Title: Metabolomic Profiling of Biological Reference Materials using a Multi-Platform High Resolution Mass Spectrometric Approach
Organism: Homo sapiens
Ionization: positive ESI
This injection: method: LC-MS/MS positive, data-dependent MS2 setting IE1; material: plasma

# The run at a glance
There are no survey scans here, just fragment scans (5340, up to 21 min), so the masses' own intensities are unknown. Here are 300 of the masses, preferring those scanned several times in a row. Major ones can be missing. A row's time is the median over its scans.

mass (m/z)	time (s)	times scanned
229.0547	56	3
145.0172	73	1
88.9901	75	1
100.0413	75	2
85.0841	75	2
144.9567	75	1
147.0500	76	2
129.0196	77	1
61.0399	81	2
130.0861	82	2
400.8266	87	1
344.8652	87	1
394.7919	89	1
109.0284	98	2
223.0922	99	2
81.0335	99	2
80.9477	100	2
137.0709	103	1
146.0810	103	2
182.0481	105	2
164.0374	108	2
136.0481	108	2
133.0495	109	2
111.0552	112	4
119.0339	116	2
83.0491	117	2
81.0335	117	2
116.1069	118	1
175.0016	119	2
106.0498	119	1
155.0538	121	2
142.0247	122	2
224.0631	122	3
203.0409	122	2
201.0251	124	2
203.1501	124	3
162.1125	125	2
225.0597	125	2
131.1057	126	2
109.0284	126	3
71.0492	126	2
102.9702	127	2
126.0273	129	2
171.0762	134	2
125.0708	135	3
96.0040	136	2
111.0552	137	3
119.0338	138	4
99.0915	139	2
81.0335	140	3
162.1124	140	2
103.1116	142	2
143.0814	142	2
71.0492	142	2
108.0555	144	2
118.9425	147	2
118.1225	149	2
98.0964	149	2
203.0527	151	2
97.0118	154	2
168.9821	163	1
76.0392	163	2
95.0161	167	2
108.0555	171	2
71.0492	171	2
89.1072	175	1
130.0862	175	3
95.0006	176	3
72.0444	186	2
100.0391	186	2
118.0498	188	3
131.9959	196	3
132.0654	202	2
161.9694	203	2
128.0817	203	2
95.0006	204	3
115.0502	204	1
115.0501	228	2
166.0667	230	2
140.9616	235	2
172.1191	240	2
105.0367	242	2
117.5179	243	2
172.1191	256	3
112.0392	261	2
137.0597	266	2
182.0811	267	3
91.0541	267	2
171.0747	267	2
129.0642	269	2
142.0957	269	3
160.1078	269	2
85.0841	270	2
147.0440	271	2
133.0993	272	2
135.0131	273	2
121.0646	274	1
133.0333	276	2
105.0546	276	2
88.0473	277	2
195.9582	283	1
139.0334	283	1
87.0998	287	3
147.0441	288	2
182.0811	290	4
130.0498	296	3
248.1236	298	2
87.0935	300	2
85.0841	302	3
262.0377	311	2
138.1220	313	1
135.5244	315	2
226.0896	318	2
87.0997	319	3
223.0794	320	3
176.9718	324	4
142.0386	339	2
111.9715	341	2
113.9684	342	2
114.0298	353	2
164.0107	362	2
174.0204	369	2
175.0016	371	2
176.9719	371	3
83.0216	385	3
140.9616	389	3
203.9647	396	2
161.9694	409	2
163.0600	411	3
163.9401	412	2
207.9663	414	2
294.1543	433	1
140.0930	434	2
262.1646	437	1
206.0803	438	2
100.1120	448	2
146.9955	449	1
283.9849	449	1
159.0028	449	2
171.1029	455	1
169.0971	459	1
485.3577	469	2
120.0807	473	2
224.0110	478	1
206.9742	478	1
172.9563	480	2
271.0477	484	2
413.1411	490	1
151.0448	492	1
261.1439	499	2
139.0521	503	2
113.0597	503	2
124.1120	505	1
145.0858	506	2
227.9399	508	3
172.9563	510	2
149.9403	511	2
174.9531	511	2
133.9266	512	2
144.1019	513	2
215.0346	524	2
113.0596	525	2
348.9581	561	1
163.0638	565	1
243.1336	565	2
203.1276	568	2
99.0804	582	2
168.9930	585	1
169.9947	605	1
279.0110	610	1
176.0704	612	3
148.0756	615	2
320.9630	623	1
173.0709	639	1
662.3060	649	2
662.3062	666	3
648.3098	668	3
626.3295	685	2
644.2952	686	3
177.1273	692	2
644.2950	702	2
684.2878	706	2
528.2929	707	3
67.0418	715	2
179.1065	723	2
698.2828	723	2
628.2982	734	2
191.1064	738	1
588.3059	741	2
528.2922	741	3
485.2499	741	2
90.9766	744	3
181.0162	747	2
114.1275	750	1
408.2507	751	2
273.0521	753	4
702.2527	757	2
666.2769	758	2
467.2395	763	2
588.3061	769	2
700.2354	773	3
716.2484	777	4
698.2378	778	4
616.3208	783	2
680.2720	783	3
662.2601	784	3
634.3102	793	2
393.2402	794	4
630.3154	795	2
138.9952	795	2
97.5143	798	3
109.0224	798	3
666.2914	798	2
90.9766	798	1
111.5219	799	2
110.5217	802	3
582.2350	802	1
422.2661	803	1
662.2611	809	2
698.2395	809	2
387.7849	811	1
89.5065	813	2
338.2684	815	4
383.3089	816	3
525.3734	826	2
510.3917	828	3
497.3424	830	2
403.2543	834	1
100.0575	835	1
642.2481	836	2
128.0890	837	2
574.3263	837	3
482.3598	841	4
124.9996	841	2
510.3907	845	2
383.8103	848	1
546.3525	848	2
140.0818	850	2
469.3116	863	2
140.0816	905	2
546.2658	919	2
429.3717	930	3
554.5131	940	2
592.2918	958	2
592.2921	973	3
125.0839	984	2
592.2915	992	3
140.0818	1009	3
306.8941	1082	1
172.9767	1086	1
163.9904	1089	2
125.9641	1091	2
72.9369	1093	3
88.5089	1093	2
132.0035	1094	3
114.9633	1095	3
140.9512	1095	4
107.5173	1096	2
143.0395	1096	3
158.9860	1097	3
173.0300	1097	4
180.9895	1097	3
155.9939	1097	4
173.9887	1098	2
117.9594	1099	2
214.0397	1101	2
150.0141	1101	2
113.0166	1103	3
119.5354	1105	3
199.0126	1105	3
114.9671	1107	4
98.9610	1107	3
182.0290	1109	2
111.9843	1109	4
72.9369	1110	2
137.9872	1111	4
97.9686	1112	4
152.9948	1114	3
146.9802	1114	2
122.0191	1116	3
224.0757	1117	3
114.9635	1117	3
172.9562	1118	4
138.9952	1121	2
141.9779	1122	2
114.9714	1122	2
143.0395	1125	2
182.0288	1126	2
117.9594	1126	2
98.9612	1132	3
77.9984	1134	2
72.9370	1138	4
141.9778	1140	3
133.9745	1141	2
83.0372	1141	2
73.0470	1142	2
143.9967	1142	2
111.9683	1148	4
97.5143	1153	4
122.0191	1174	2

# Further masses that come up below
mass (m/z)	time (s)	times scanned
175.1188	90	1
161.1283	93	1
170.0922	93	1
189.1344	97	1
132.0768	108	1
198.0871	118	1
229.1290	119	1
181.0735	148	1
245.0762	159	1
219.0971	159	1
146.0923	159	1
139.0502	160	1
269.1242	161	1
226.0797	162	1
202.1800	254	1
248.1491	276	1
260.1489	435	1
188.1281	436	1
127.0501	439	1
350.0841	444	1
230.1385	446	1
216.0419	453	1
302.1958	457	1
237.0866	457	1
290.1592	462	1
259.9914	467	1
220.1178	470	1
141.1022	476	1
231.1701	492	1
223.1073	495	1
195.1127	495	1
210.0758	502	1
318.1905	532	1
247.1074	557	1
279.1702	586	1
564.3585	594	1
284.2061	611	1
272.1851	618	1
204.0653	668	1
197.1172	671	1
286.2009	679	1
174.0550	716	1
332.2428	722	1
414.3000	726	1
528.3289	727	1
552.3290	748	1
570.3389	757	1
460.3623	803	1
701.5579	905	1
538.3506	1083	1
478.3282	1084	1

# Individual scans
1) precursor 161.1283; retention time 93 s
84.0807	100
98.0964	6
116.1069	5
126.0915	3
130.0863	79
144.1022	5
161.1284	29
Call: The precursor loses H3N (ammonia) to 144.1022, CH5N (methylamine) to 130.0863. [M+H]+, C7H16N2O2, O=C(O)C(N)CCCCNC, N-Methyllysine [level 2] Isomers are not excluded.

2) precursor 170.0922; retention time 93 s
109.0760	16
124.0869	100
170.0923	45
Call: Mass differences fit CH2O2 to 124.0869. Fragments: 124.0869 C6H10N3+, 109.0760 C6H9N2+. [M+H]+ of C7H11N3O2, probably 1-Methyl-L-histidine, Cn1cnc(CC(N)C(=O)O)c1. Likely class: Carboxylic acids and derivatives.
Structure candidates for C7H11N3O2 [M+H]+, most likely first:
  1-Methyl-L-histidine, Cn1cnc(CC(N)C(=O)O)c1 0.79
  3-methylhistidine, Cn1cncc1CC(N)C(=O)O 0.04
  other 0.17

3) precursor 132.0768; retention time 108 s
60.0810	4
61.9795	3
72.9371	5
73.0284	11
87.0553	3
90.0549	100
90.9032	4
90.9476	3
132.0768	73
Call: Peaks explained: 90.0549 C3H8NO2+, 73.0284 C3H5O2+. Tentatively Creatine, CN(CC(=O)O)C(=N)N (C4H9N3O2, [M+H]+). Likely class: Carboxylic acids and derivatives.
Structure candidates for C4H9N3O2 [M+H]+, most likely first:
  Creatine, CN(CC(=O)O)C(=N)N 0.63
  2-carbamimidamidopropanoic acid, CC(NC(=N)N)C(=O)O 0.05
  other 0.32

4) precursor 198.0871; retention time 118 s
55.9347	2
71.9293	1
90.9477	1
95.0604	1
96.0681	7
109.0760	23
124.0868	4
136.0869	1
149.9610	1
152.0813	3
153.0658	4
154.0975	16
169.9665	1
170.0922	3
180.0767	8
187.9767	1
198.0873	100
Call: Mass differences fit H2O to 180.0767, CO2 to 154.0975, CH3NO to 153.0658, C2H2O3 to 124.0868. Assigned ions: 180.0767 C8H10N3O2+, 154.0975 C7H12N3O+, 109.0760 C6H9N2+. [M+H]+ of C8H11N3O3, probably 2-formamido-3-(3-methylimidazol-4-yl)propanoic acid, Cn1cncc1CC(NC=O)C(=O)O. Likely class: Carboxylic acids and derivatives.
Structure candidates for C8H11N3O3 [M+H]+, most likely first:
  2-formamido-3-(3-methylimidazol-4-yl)propanoic acid, Cn1cncc1CC(NC=O)C(=O)O 0.72
  other 0.28

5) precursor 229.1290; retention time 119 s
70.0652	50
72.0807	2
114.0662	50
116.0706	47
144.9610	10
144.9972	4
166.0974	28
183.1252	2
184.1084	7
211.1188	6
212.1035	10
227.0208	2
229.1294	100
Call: Fragments: 114.0662 C4H8N3O+, 70.0652 C4H8N+. Level 2: N(delta)-(5-Methyl-4-oxo-2-imidazolin-2-yl)ornithine | C9H16N4O3 | [M+H]+ | CC1N=C(NCCCC(N)C(=O)O)NC1=O Alternative with the same formula: Cc1[nH]c(NCCCC(N)C(=O)O)nc1O.

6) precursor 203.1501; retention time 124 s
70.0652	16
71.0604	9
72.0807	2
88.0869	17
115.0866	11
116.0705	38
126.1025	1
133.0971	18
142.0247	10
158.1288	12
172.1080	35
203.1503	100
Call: Fragments: 172.1080 C7H14N3O2+, 133.0971 C5H13N2O2+, 116.0705 C5H10NO2+. [M+H]+, C8H18N4O2, C(CCC(N)C(=O)O)NC(=NC)NC, Symmetric dimethylarginine [level 2] Could also be N,N-dimethylarginine (CN(C)C(N)=NCCCC(N)C(=O)O).

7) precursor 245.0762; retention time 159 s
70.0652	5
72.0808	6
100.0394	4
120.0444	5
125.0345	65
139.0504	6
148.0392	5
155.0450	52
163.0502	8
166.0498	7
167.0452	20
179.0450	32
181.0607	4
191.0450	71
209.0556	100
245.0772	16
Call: [M+H]+, C9H12N2O6, OCC1OC(c2cnc(O)nc2O)C(O)C1O, Pseudouridine [level 2]

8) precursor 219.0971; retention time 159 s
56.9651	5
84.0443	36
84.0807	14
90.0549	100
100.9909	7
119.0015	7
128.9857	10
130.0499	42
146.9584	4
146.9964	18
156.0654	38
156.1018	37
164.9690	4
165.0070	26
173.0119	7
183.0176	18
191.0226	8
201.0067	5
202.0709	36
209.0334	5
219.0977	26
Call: Mass differences fit NH3 to 202.0709, C5H7NO3 to 90.0549. Assigned ions: 202.0709 C8H12NO5+, 156.0654 C7H10NO3+, 130.0499 C5H8NO3+, 90.0549 C3H8NO2+, 84.0807 C5H10N+, 84.0443 C4H6NO+. [M+H]+ of C8H14N2O5; a weak lead is CC(NC(=O)CCC(N)C(=O)O)C(=O)O or something close to it. Likely class: Carboxylic acids and derivatives.
Structure candidates for C8H14N2O5 [M+H]+, most likely first:
  CC(NC(=O)CCC(N)C(=O)O)C(=O)O 0.35
  other 0.65

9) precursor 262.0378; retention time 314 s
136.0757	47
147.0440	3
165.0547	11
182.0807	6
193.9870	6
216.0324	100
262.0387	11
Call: Mass differences fit CH2O2 to 216.0324. Assigned product ions: 216.0324 C8H10NO4S+, 182.0807 C9H12NO3+, 165.0547 C9H9O3+, 136.0757 C8H10NO+. [M+H]+ of C9H11NO6S, probably tyrosine O-sulfate, NC(Cc1ccc(OS(=O)(=O)O)cc1)C(=O)O. Likely class: Carboxylic acids and derivatives.
Structure candidates for C9H11NO6S [M+H]+, most likely first:
  tyrosine O-sulfate, NC(Cc1ccc(OS(=O)(=O)O)cc1)C(=O)O 0.76
  other 0.24

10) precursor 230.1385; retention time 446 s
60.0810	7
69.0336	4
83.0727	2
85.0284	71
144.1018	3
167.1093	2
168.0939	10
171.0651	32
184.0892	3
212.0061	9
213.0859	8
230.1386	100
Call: Assigned ions: 171.0651 C8H11O4+, 85.0284 C4H5O2+, 69.0336 C4H5O+, 60.0810 C3H10N+. CAR 4:1, C11H19NO4, [M+H]+; acylcarnitine by its class-specific fragments. Double-bond position and branching are not determined.

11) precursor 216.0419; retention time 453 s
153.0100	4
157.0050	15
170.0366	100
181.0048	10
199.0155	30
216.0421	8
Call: Losses: H3N (ammonia) to 199.0155, CH2O2 (formic acid (or H2O + CO)) to 170.0366. C9H10ClNO3, seen as [M+H]+. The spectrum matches 3-Chlorotyrosine, NC(Cc1ccc(O)c(Cl)c1)C(=O)O (MSI level 2). (Carboxylic acids and derivatives)

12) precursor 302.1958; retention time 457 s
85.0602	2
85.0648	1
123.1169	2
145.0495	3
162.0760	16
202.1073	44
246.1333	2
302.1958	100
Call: Fragment formulas: 202.1073 C9H16NO4+, 162.0760 C6H12NO4+, 145.0495 C6H9O4+. [M+H]+ of C15H27NO5, probably CC1(C)CC(O)CC(C)(C)N1CCOC(=O)CCC(=O)O.
Structure candidates for C15H27NO5 [M+H]+, most likely first:
  CC1(C)CC(O)CC(C)(C)N1CCOC(=O)CCC(=O)O 0.73
  other 0.27

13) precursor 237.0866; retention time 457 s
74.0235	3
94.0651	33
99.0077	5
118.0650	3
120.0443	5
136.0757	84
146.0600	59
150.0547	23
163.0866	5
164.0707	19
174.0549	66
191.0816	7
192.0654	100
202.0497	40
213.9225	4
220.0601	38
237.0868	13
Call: Neutral losses: H3N (ammonia) to 220.0601, CH3NO (formamide (or NH3 + CO)) to 192.0654. [M+H]+, C11H12N2O4, NC(CC(=O)c1ccccc1NC=O)C(=O)O, Formylkynurenine [level 2]. Class: Organic oxygen compounds / Organooxygen compounds.

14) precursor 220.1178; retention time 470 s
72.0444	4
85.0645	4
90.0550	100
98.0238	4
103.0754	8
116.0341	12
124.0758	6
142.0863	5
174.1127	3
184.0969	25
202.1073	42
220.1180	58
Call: Neutral losses: H2O (water) to 202.1073, H4O2 (two waters) to 184.0969. Putatively pantothenic acid (C9H17NO5, [M+H]+): CC(C)(CO)C(O)C(=O)NCCC(=O)O

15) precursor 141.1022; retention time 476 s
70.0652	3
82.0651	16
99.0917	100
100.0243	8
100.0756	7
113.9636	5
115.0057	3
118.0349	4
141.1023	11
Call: Mass differences fit C2H2O to 99.0917. Assigned ions: 100.0756 C5H10NO+, 99.0917 C5H11N2+, 82.0651 C5H8N+. Tentatively N-(4-cyanobutyl)acetamide, CC(=O)NCCCCC#N (C7H12N2O, [M+H]+).
Structure candidates for C7H12N2O [M+H]+, most likely first:
  N-(4-cyanobutyl)acetamide, CC(=O)NCCCCC#N 0.68
  other 0.32

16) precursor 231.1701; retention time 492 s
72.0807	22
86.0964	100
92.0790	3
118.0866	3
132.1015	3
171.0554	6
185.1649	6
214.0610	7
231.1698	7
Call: Assigned ions: 185.1649 C10H21N2O+, 86.0964 C5H12N+, 72.0807 C4H10N+. [M+H]+ of C11H22N2O3; a weak lead is H-Ile-Val-OH, CCC(C)C(N)C(=O)NC(C(=O)O)C(C)C or something close to it.
Structure candidates for C11H22N2O3 [M+H]+, most likely first:
  H-Ile-Val-OH, CCC(C)C(N)C(=O)NC(C(=O)O)C(C)C 0.38
  Leucylvaline, CC(C)CC(N)C(=O)NC(C(=O)O)C(C)C 0.06
  other 0.56

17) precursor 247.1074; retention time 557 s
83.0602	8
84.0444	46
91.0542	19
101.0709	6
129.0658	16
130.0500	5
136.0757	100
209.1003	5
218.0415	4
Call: Peaks explained: 136.0757 C8H10NO+, 129.0658 C5H9N2O2+, 91.0542 C7H7+, 84.0444 C4H6NO+. [M+H-H2O]+ of C13H16N2O4, probably Phenylacetylglutamine, NC(=O)CCC(NC(=O)Cc1ccccc1)C(=O)O.
Structure candidates, most likely first:
  Phenylacetylglutamine, NC(=O)CCC(NC(=O)Cc1ccccc1)C(=O)O as [M+H-H2O]+ 0.87
  Antineoplaston A10, O=C1CCC(NC(=O)Cc2ccccc2)C(=O)N1 as [M+H]+ 0.07
  other 0.06

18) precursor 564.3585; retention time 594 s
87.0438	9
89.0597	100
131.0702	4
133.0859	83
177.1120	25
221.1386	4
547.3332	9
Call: Peaks explained: 547.3332 C24H51O13+, 221.1386 C10H21O5+, 177.1120 C8H17O4+, 133.0859 C6H13O3+, 89.0597 C4H9O2+, 87.0438 C4H7O2+. Putatively dodecaethylene glycol (C24H50O13, [M+NH4]+): OCCOCCOCCOCCOCCOCCOCCOCCOCCOCCOCCOCCO. Class: Organic oxygen compounds > Organooxygen compounds.

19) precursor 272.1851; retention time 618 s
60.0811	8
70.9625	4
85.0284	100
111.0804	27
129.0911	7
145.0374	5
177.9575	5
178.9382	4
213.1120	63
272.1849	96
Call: Assigned ions: 213.1120 C11H17O4+, 111.0804 C7H11O+, 85.0284 C4H5O2+. [M+H]+ of CAR 7:1, C14H25NO4 (rule-based lipid annotation). The chain is known only by its carbons and double bonds.

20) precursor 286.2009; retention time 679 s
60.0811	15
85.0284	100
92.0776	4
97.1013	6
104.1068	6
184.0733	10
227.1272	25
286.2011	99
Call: Fragment formulas: 227.1272 C12H19O4+, 85.0284 C4H5O2+, 60.0811 C3H10N+. acylcarnitine; CAR 8:1; C15H27NO4; [M+H]+.

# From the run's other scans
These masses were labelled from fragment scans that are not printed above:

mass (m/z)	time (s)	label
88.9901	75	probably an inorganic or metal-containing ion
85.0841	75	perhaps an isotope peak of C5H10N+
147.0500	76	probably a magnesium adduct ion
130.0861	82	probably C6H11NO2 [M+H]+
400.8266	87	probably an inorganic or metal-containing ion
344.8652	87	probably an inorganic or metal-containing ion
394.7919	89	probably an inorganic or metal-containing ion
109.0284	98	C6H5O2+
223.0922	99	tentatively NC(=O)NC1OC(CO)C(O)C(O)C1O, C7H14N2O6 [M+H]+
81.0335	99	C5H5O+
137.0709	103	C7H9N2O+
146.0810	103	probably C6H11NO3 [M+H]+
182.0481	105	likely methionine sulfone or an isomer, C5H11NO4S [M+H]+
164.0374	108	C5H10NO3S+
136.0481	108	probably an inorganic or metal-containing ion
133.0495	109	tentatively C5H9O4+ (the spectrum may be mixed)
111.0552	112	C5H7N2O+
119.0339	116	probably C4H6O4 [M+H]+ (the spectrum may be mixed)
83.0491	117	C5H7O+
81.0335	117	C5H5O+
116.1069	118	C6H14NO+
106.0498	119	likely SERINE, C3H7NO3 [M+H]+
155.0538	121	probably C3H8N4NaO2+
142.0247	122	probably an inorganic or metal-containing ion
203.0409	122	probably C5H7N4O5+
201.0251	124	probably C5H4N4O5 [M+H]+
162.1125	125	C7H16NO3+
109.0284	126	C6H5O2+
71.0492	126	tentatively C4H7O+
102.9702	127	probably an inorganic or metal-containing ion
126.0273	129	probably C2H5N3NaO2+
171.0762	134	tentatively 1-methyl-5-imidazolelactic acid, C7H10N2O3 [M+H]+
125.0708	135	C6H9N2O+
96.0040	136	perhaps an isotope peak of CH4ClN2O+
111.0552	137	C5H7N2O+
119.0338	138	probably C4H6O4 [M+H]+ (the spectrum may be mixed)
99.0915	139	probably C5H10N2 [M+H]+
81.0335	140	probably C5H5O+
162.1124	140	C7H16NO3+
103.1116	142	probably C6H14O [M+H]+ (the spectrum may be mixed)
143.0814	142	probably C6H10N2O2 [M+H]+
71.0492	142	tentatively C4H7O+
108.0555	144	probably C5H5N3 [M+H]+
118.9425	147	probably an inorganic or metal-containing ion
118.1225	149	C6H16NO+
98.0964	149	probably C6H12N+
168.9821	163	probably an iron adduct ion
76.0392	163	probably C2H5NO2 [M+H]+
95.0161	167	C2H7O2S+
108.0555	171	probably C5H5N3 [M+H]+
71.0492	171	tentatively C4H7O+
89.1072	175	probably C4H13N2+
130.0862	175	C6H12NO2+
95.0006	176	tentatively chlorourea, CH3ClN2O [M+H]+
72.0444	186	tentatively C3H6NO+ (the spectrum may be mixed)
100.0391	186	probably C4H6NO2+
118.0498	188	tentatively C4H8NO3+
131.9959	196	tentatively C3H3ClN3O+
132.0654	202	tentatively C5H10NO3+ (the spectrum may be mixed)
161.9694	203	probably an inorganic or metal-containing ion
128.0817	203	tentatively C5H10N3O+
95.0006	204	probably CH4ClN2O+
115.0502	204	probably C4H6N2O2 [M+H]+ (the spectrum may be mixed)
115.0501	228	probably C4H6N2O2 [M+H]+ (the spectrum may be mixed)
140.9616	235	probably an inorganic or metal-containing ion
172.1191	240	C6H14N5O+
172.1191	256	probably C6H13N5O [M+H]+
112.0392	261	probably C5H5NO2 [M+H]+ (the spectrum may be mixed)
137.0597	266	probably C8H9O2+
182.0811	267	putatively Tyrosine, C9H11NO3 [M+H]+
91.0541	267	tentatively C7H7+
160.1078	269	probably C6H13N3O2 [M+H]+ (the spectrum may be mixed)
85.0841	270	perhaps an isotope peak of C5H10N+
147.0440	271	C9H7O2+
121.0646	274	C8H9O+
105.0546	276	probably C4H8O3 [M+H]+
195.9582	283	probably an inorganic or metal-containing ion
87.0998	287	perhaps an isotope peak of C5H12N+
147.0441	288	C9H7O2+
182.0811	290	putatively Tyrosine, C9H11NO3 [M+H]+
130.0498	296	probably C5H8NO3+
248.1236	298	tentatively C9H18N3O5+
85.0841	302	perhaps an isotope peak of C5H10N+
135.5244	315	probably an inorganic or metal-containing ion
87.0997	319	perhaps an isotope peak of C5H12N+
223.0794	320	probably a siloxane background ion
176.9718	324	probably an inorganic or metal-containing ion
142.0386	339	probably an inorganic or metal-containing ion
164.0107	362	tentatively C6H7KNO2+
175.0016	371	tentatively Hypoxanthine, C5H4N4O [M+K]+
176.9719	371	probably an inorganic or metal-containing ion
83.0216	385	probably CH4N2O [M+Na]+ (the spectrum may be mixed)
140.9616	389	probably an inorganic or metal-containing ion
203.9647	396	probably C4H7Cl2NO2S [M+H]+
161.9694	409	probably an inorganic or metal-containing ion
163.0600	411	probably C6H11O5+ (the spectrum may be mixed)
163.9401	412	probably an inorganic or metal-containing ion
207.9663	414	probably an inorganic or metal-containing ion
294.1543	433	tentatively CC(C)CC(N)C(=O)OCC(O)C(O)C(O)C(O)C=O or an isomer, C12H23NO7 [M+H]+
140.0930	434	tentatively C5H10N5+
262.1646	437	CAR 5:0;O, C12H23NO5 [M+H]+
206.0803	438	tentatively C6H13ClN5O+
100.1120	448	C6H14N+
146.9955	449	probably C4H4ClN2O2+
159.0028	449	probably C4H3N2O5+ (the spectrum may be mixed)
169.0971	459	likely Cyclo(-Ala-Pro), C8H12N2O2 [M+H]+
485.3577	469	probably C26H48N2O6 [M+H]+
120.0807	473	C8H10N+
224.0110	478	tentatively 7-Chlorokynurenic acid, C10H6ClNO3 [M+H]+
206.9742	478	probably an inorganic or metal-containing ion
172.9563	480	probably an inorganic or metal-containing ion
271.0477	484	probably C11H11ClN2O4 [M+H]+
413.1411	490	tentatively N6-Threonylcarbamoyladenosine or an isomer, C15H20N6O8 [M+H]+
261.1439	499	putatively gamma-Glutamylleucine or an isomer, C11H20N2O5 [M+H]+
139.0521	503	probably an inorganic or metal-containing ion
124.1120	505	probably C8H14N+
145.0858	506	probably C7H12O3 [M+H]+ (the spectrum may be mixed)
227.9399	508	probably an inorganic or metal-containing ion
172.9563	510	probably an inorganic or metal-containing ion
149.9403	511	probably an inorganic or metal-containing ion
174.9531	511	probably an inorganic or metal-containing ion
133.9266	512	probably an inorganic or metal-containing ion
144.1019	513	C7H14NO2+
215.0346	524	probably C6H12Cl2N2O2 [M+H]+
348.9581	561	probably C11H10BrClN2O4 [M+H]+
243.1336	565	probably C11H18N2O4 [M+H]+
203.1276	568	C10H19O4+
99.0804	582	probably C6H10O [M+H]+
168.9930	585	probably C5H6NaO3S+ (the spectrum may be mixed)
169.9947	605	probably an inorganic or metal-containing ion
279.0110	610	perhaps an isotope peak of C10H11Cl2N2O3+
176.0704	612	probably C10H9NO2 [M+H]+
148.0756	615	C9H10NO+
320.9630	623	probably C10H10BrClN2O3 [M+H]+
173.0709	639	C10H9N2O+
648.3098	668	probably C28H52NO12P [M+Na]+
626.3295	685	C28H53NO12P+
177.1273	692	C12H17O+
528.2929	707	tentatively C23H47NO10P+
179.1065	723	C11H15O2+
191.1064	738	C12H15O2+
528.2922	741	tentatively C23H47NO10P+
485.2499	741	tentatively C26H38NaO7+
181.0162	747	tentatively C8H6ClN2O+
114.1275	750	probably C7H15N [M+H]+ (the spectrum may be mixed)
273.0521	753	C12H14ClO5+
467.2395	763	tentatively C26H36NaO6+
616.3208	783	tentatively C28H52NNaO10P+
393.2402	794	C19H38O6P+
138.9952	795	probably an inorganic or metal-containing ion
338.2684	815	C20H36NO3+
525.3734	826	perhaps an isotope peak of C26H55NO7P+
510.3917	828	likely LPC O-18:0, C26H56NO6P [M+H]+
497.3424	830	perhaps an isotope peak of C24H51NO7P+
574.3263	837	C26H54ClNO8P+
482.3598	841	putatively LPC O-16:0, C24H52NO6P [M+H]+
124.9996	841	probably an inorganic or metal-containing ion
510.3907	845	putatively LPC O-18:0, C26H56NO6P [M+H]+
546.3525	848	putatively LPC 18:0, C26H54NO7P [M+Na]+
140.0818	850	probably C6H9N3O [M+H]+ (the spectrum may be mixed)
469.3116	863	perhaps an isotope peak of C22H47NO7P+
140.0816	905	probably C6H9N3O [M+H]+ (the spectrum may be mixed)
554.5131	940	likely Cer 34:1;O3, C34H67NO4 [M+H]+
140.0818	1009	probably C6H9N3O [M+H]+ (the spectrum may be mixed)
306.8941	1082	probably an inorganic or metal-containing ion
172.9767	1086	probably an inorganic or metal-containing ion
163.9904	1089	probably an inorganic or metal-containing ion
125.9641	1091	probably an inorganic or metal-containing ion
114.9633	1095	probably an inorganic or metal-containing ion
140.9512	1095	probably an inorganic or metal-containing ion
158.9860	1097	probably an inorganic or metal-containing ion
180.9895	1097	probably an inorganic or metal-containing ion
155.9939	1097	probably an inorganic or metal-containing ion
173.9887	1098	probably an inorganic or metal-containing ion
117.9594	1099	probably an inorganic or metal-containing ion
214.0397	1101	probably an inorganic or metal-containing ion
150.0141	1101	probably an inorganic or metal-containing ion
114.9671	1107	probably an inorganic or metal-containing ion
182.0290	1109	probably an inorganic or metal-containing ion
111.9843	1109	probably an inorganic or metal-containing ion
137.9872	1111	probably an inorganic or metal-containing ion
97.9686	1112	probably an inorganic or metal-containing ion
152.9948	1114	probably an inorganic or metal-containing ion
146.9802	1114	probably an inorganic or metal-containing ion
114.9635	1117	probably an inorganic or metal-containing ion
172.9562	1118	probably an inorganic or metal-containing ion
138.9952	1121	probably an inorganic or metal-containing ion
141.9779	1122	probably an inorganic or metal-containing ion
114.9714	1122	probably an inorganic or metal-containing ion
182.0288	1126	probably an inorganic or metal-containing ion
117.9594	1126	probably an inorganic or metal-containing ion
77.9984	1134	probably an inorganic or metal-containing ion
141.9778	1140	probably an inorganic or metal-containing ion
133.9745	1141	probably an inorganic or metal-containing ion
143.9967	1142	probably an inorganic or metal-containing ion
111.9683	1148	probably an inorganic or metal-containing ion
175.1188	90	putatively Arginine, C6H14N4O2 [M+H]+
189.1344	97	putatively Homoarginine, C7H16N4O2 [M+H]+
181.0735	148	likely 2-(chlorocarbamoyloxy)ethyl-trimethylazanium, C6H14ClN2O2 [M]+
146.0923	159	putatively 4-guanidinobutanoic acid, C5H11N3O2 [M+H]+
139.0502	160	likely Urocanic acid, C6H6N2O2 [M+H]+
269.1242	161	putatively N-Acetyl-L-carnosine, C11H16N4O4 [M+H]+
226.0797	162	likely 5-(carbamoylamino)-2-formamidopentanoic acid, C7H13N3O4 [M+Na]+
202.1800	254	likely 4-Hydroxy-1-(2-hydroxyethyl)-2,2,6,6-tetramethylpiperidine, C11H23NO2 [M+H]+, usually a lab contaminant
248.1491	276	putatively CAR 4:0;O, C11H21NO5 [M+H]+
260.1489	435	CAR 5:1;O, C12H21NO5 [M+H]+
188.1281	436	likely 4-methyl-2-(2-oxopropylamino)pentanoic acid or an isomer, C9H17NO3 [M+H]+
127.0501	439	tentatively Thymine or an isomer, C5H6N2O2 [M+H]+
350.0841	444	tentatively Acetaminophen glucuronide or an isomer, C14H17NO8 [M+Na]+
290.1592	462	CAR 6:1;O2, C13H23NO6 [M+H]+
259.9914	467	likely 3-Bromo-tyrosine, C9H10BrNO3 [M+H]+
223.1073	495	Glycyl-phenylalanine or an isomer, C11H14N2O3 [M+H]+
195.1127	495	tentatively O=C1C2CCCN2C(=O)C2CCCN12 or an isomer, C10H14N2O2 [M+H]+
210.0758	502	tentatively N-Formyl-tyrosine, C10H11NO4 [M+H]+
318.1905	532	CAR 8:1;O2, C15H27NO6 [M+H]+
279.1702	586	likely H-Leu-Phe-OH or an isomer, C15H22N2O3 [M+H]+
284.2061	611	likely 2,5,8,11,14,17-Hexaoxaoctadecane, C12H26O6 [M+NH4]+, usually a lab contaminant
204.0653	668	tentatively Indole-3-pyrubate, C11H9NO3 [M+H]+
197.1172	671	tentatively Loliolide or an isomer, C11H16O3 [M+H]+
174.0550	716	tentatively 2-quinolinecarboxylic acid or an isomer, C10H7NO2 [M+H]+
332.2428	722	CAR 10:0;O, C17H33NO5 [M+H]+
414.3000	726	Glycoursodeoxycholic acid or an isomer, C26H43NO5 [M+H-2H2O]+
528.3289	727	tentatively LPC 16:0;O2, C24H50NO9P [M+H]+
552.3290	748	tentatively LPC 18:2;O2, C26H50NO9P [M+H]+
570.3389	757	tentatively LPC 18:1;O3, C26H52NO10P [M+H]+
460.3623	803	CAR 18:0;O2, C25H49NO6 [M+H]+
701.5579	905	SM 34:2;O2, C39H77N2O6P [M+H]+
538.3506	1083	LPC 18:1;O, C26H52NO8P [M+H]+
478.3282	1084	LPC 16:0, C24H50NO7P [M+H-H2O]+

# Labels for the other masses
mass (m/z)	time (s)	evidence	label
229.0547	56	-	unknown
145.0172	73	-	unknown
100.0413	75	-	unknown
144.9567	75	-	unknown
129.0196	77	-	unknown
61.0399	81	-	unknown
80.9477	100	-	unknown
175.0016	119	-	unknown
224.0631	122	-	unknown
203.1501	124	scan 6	putatively Symmetric dimethylarginine or an isomer, C8H18N4O2 [M+H]+
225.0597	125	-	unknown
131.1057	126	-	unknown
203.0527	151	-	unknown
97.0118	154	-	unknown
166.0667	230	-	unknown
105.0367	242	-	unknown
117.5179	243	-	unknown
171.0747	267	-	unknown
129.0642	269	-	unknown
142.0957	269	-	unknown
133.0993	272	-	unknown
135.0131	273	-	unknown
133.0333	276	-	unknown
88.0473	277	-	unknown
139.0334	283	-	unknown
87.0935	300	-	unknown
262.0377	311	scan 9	likely tyrosine O-sulfate, C9H11NO6S [M+H]+
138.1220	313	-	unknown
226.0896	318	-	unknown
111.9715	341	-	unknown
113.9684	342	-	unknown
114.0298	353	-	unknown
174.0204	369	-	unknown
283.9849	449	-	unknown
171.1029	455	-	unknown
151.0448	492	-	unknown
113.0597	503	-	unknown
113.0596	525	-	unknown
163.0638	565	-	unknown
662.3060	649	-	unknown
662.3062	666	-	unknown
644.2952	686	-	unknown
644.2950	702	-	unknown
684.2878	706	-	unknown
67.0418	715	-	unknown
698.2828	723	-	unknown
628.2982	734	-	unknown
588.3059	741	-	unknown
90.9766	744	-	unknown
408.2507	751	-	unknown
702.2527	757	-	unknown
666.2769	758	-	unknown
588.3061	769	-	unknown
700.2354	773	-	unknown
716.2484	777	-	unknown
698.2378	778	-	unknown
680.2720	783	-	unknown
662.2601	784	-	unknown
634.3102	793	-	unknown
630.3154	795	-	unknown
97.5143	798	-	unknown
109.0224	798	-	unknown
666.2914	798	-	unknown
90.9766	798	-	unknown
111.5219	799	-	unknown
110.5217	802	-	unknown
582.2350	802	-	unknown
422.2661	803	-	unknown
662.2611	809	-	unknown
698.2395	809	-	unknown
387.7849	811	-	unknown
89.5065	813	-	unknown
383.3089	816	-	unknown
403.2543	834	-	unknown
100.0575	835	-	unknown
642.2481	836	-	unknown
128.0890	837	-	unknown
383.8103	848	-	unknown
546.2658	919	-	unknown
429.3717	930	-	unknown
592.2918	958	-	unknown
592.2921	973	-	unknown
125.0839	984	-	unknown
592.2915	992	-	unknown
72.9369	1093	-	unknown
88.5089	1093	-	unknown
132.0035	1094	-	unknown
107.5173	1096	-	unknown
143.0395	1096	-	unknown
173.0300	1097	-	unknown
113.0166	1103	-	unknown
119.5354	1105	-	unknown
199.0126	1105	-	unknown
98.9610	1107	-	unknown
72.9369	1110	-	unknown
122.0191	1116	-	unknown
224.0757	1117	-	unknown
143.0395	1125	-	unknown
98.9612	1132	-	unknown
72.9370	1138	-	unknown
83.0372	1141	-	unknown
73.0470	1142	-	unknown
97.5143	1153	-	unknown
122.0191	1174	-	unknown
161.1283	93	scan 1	putatively N-Methyllysine, C7H16N2O2 [M+H]+
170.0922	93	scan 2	likely 1-Methyl-L-histidine, C7H11N3O2 [M+H]+
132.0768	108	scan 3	tentatively Creatine, C4H9N3O2 [M+H]+
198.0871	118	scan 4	likely 2-formamido-3-(3-methylimidazol-4-yl)propanoic acid, C8H11N3O3 [M+H]+
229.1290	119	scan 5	putatively N(delta)-(5-Methyl-4-oxo-2-imidazolin-2-yl)ornithine or an isomer, C9H16N4O3 [M+H]+
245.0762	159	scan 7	putatively Pseudouridine, C9H12N2O6 [M+H]+
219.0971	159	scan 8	tentatively CC(NC(=O)CCC(N)C(=O)O)C(=O)O or an isomer, C8H14N2O5 [M+H]+
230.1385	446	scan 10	CAR 4:1, C11H19NO4 [M+H]+
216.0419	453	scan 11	putatively 3-Chlorotyrosine, C9H10ClNO3 [M+H]+
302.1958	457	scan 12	likely CC1(C)CC(O)CC(C)(C)N1CCOC(=O)CCC(=O)O, C15H27NO5 [M+H]+, usually a lab contaminant
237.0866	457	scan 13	putatively Formylkynurenine, C11H12N2O4 [M+H]+
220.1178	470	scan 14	putatively pantothenic acid, C9H17NO5 [M+H]+
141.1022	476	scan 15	tentatively N-(4-cyanobutyl)acetamide, C7H12N2O [M+H]+
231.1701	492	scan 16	tentatively H-Ile-Val-OH or an isomer, C11H22N2O3 [M+H]+
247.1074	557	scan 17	likely Phenylacetylglutamine, C13H16N2O4 [M+H-H2O]+
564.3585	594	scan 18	putatively dodecaethylene glycol, C24H50O13 [M+NH4]+, usually a lab contaminant
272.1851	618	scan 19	CAR 7:1, C14H25NO4 [M+H]+
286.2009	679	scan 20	CAR 8:1, C15H27NO4 [M+H]+

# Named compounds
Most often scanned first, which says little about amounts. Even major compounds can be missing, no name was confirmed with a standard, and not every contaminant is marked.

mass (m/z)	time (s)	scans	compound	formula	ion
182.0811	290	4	putatively Tyrosine	C9H11NO3	[M+H]+
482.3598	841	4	putatively LPC O-16:0	C24H52NO6P	[M+H]+
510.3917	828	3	likely LPC O-18:0	C26H56NO6P	[M+H]+
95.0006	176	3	tentatively chlorourea	CH3ClN2O	[M+H]+
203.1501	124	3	putatively Symmetric dimethylarginine or an isomer	C8H18N4O2	[M+H]+
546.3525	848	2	putatively LPC 18:0	C26H54NO7P	[M+Na]+
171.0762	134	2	tentatively 1-methyl-5-imidazolelactic acid	C7H10N2O3	[M+H]+
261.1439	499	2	putatively gamma-Glutamylleucine or an isomer	C11H20N2O5	[M+H]+
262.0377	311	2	likely tyrosine O-sulfate	C9H11NO6S	[M+H]+
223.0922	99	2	tentatively NC(=O)NC1OC(CO)C(O)C(O)C1O	C7H14N2O6	[M+H]+
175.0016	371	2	tentatively Hypoxanthine	C5H4N4O	[M+K]+
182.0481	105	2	likely methionine sulfone or an isomer	C5H11NO4S	[M+H]+
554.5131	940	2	likely Cer 34:1;O3	C34H67NO4	[M+H]+
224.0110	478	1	tentatively 7-Chlorokynurenic acid	C10H6ClNO3	[M+H]+
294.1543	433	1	tentatively CC(C)CC(N)C(=O)OCC(O)C(O)C(O)C(O)C=O or an isomer	C12H23NO7	[M+H]+
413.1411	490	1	tentatively N6-Threonylcarbamoyladenosine or an isomer	C15H20N6O8	[M+H]+
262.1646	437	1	CAR 5:0;O	C12H23NO5	[M+H]+
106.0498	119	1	likely SERINE	C3H7NO3	[M+H]+
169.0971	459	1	likely Cyclo(-Ala-Pro)	C8H12N2O2	[M+H]+
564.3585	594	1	putatively dodecaethylene glycol, usually a lab contaminant	C24H50O13	[M+NH4]+
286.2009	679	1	CAR 8:1	C15H27NO4	[M+H]+
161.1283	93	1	putatively N-Methyllysine	C7H16N2O2	[M+H]+
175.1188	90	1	putatively Arginine	C6H14N4O2	[M+H]+
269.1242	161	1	putatively N-Acetyl-L-carnosine	C11H16N4O4	[M+H]+
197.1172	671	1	tentatively Loliolide or an isomer	C11H16O3	[M+H]+
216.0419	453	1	putatively 3-Chlorotyrosine	C9H10ClNO3	[M+H]+
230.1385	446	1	CAR 4:1	C11H19NO4	[M+H]+
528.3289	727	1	tentatively LPC 16:0;O2	C24H50NO9P	[M+H]+
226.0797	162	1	likely 5-(carbamoylamino)-2-formamidopentanoic acid	C7H13N3O4	[M+Na]+
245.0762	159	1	putatively Pseudouridine	C9H12N2O6	[M+H]+
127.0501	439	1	tentatively Thymine or an isomer	C5H6N2O2	[M+H]+
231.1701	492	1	tentatively H-Ile-Val-OH or an isomer	C11H22N2O3	[M+H]+
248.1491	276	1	putatively CAR 4:0;O	C11H21NO5	[M+H]+
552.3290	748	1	tentatively LPC 18:2;O2	C26H50NO9P	[M+H]+
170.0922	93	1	likely 1-Methyl-L-histidine	C7H11N3O2	[M+H]+
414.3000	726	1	Glycoursodeoxycholic acid or an isomer	C26H43NO5	[M+H-2H2O]+
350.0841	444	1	tentatively Acetaminophen glucuronide or an isomer	C14H17NO8	[M+Na]+
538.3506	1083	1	LPC 18:1;O	C26H52NO8P	[M+H]+
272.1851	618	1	CAR 7:1	C14H25NO4	[M+H]+
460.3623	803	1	CAR 18:0;O2	C25H49NO6	[M+H]+
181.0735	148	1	likely 2-(chlorocarbamoyloxy)ethyl-trimethylazanium	C6H14ClN2O2	[M]+
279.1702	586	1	likely H-Leu-Phe-OH or an isomer	C15H22N2O3	[M+H]+
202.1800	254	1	likely 4-Hydroxy-1-(2-hydroxyethyl)-2,2,6,6-tetramethylpiperidine, usually a lab contaminant	C11H23NO2	[M+H]+
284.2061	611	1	likely 2,5,8,11,14,17-Hexaoxaoctadecane, usually a lab contaminant	C12H26O6	[M+NH4]+
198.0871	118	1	likely 2-formamido-3-(3-methylimidazol-4-yl)propanoic acid	C8H11N3O3	[M+H]+
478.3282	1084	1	LPC 16:0	C24H50NO7P	[M+H-H2O]+
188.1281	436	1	likely 4-methyl-2-(2-oxopropylamino)pentanoic acid or an isomer	C9H17NO3	[M+H]+
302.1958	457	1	likely CC1(C)CC(O)CC(C)(C)N1CCOC(=O)CCC(=O)O, usually a lab contaminant	C15H27NO5	[M+H]+
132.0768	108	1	tentatively Creatine	C4H9N3O2	[M+H]+
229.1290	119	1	putatively N(delta)-(5-Methyl-4-oxo-2-imidazolin-2-yl)ornithine or an isomer	C9H16N4O3	[M+H]+
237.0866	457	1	putatively Formylkynurenine	C11H12N2O4	[M+H]+
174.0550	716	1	tentatively 2-quinolinecarboxylic acid or an isomer	C10H7NO2	[M+H]+
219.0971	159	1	tentatively CC(NC(=O)CCC(N)C(=O)O)C(=O)O or an isomer	C8H14N2O5	[M+H]+
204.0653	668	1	tentatively Indole-3-pyrubate	C11H9NO3	[M+H]+
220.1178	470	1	putatively pantothenic acid	C9H17NO5	[M+H]+
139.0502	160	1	likely Urocanic acid	C6H6N2O2	[M+H]+
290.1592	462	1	CAR 6:1;O2	C13H23NO6	[M+H]+
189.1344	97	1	putatively Homoarginine	C7H16N4O2	[M+H]+
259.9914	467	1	likely 3-Bromo-tyrosine	C9H10BrNO3	[M+H]+
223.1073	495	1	Glycyl-phenylalanine or an isomer	C11H14N2O3	[M+H]+
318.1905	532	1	CAR 8:1;O2	C15H27NO6	[M+H]+
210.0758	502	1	tentatively N-Formyl-tyrosine	C10H11NO4	[M+H]+
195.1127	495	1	tentatively O=C1C2CCCN2C(=O)C2CCCN12 or an isomer	C10H14N2O2	[M+H]+
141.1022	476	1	tentatively N-(4-cyanobutyl)acetamide	C7H12N2O	[M+H]+
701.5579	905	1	SM 34:2;O2	C39H77N2O6P	[M+H]+
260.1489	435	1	CAR 5:1;O	C12H21NO5	[M+H]+
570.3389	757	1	tentatively LPC 18:1;O3	C26H52NO10P	[M+H]+
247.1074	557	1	likely Phenylacetylglutamine	C13H16N2O4	[M+H-H2O]+
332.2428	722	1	CAR 10:0;O	C17H33NO5	[M+H]+
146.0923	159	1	putatively 4-guanidinobutanoic acid	C5H11N3O2	[M+H]+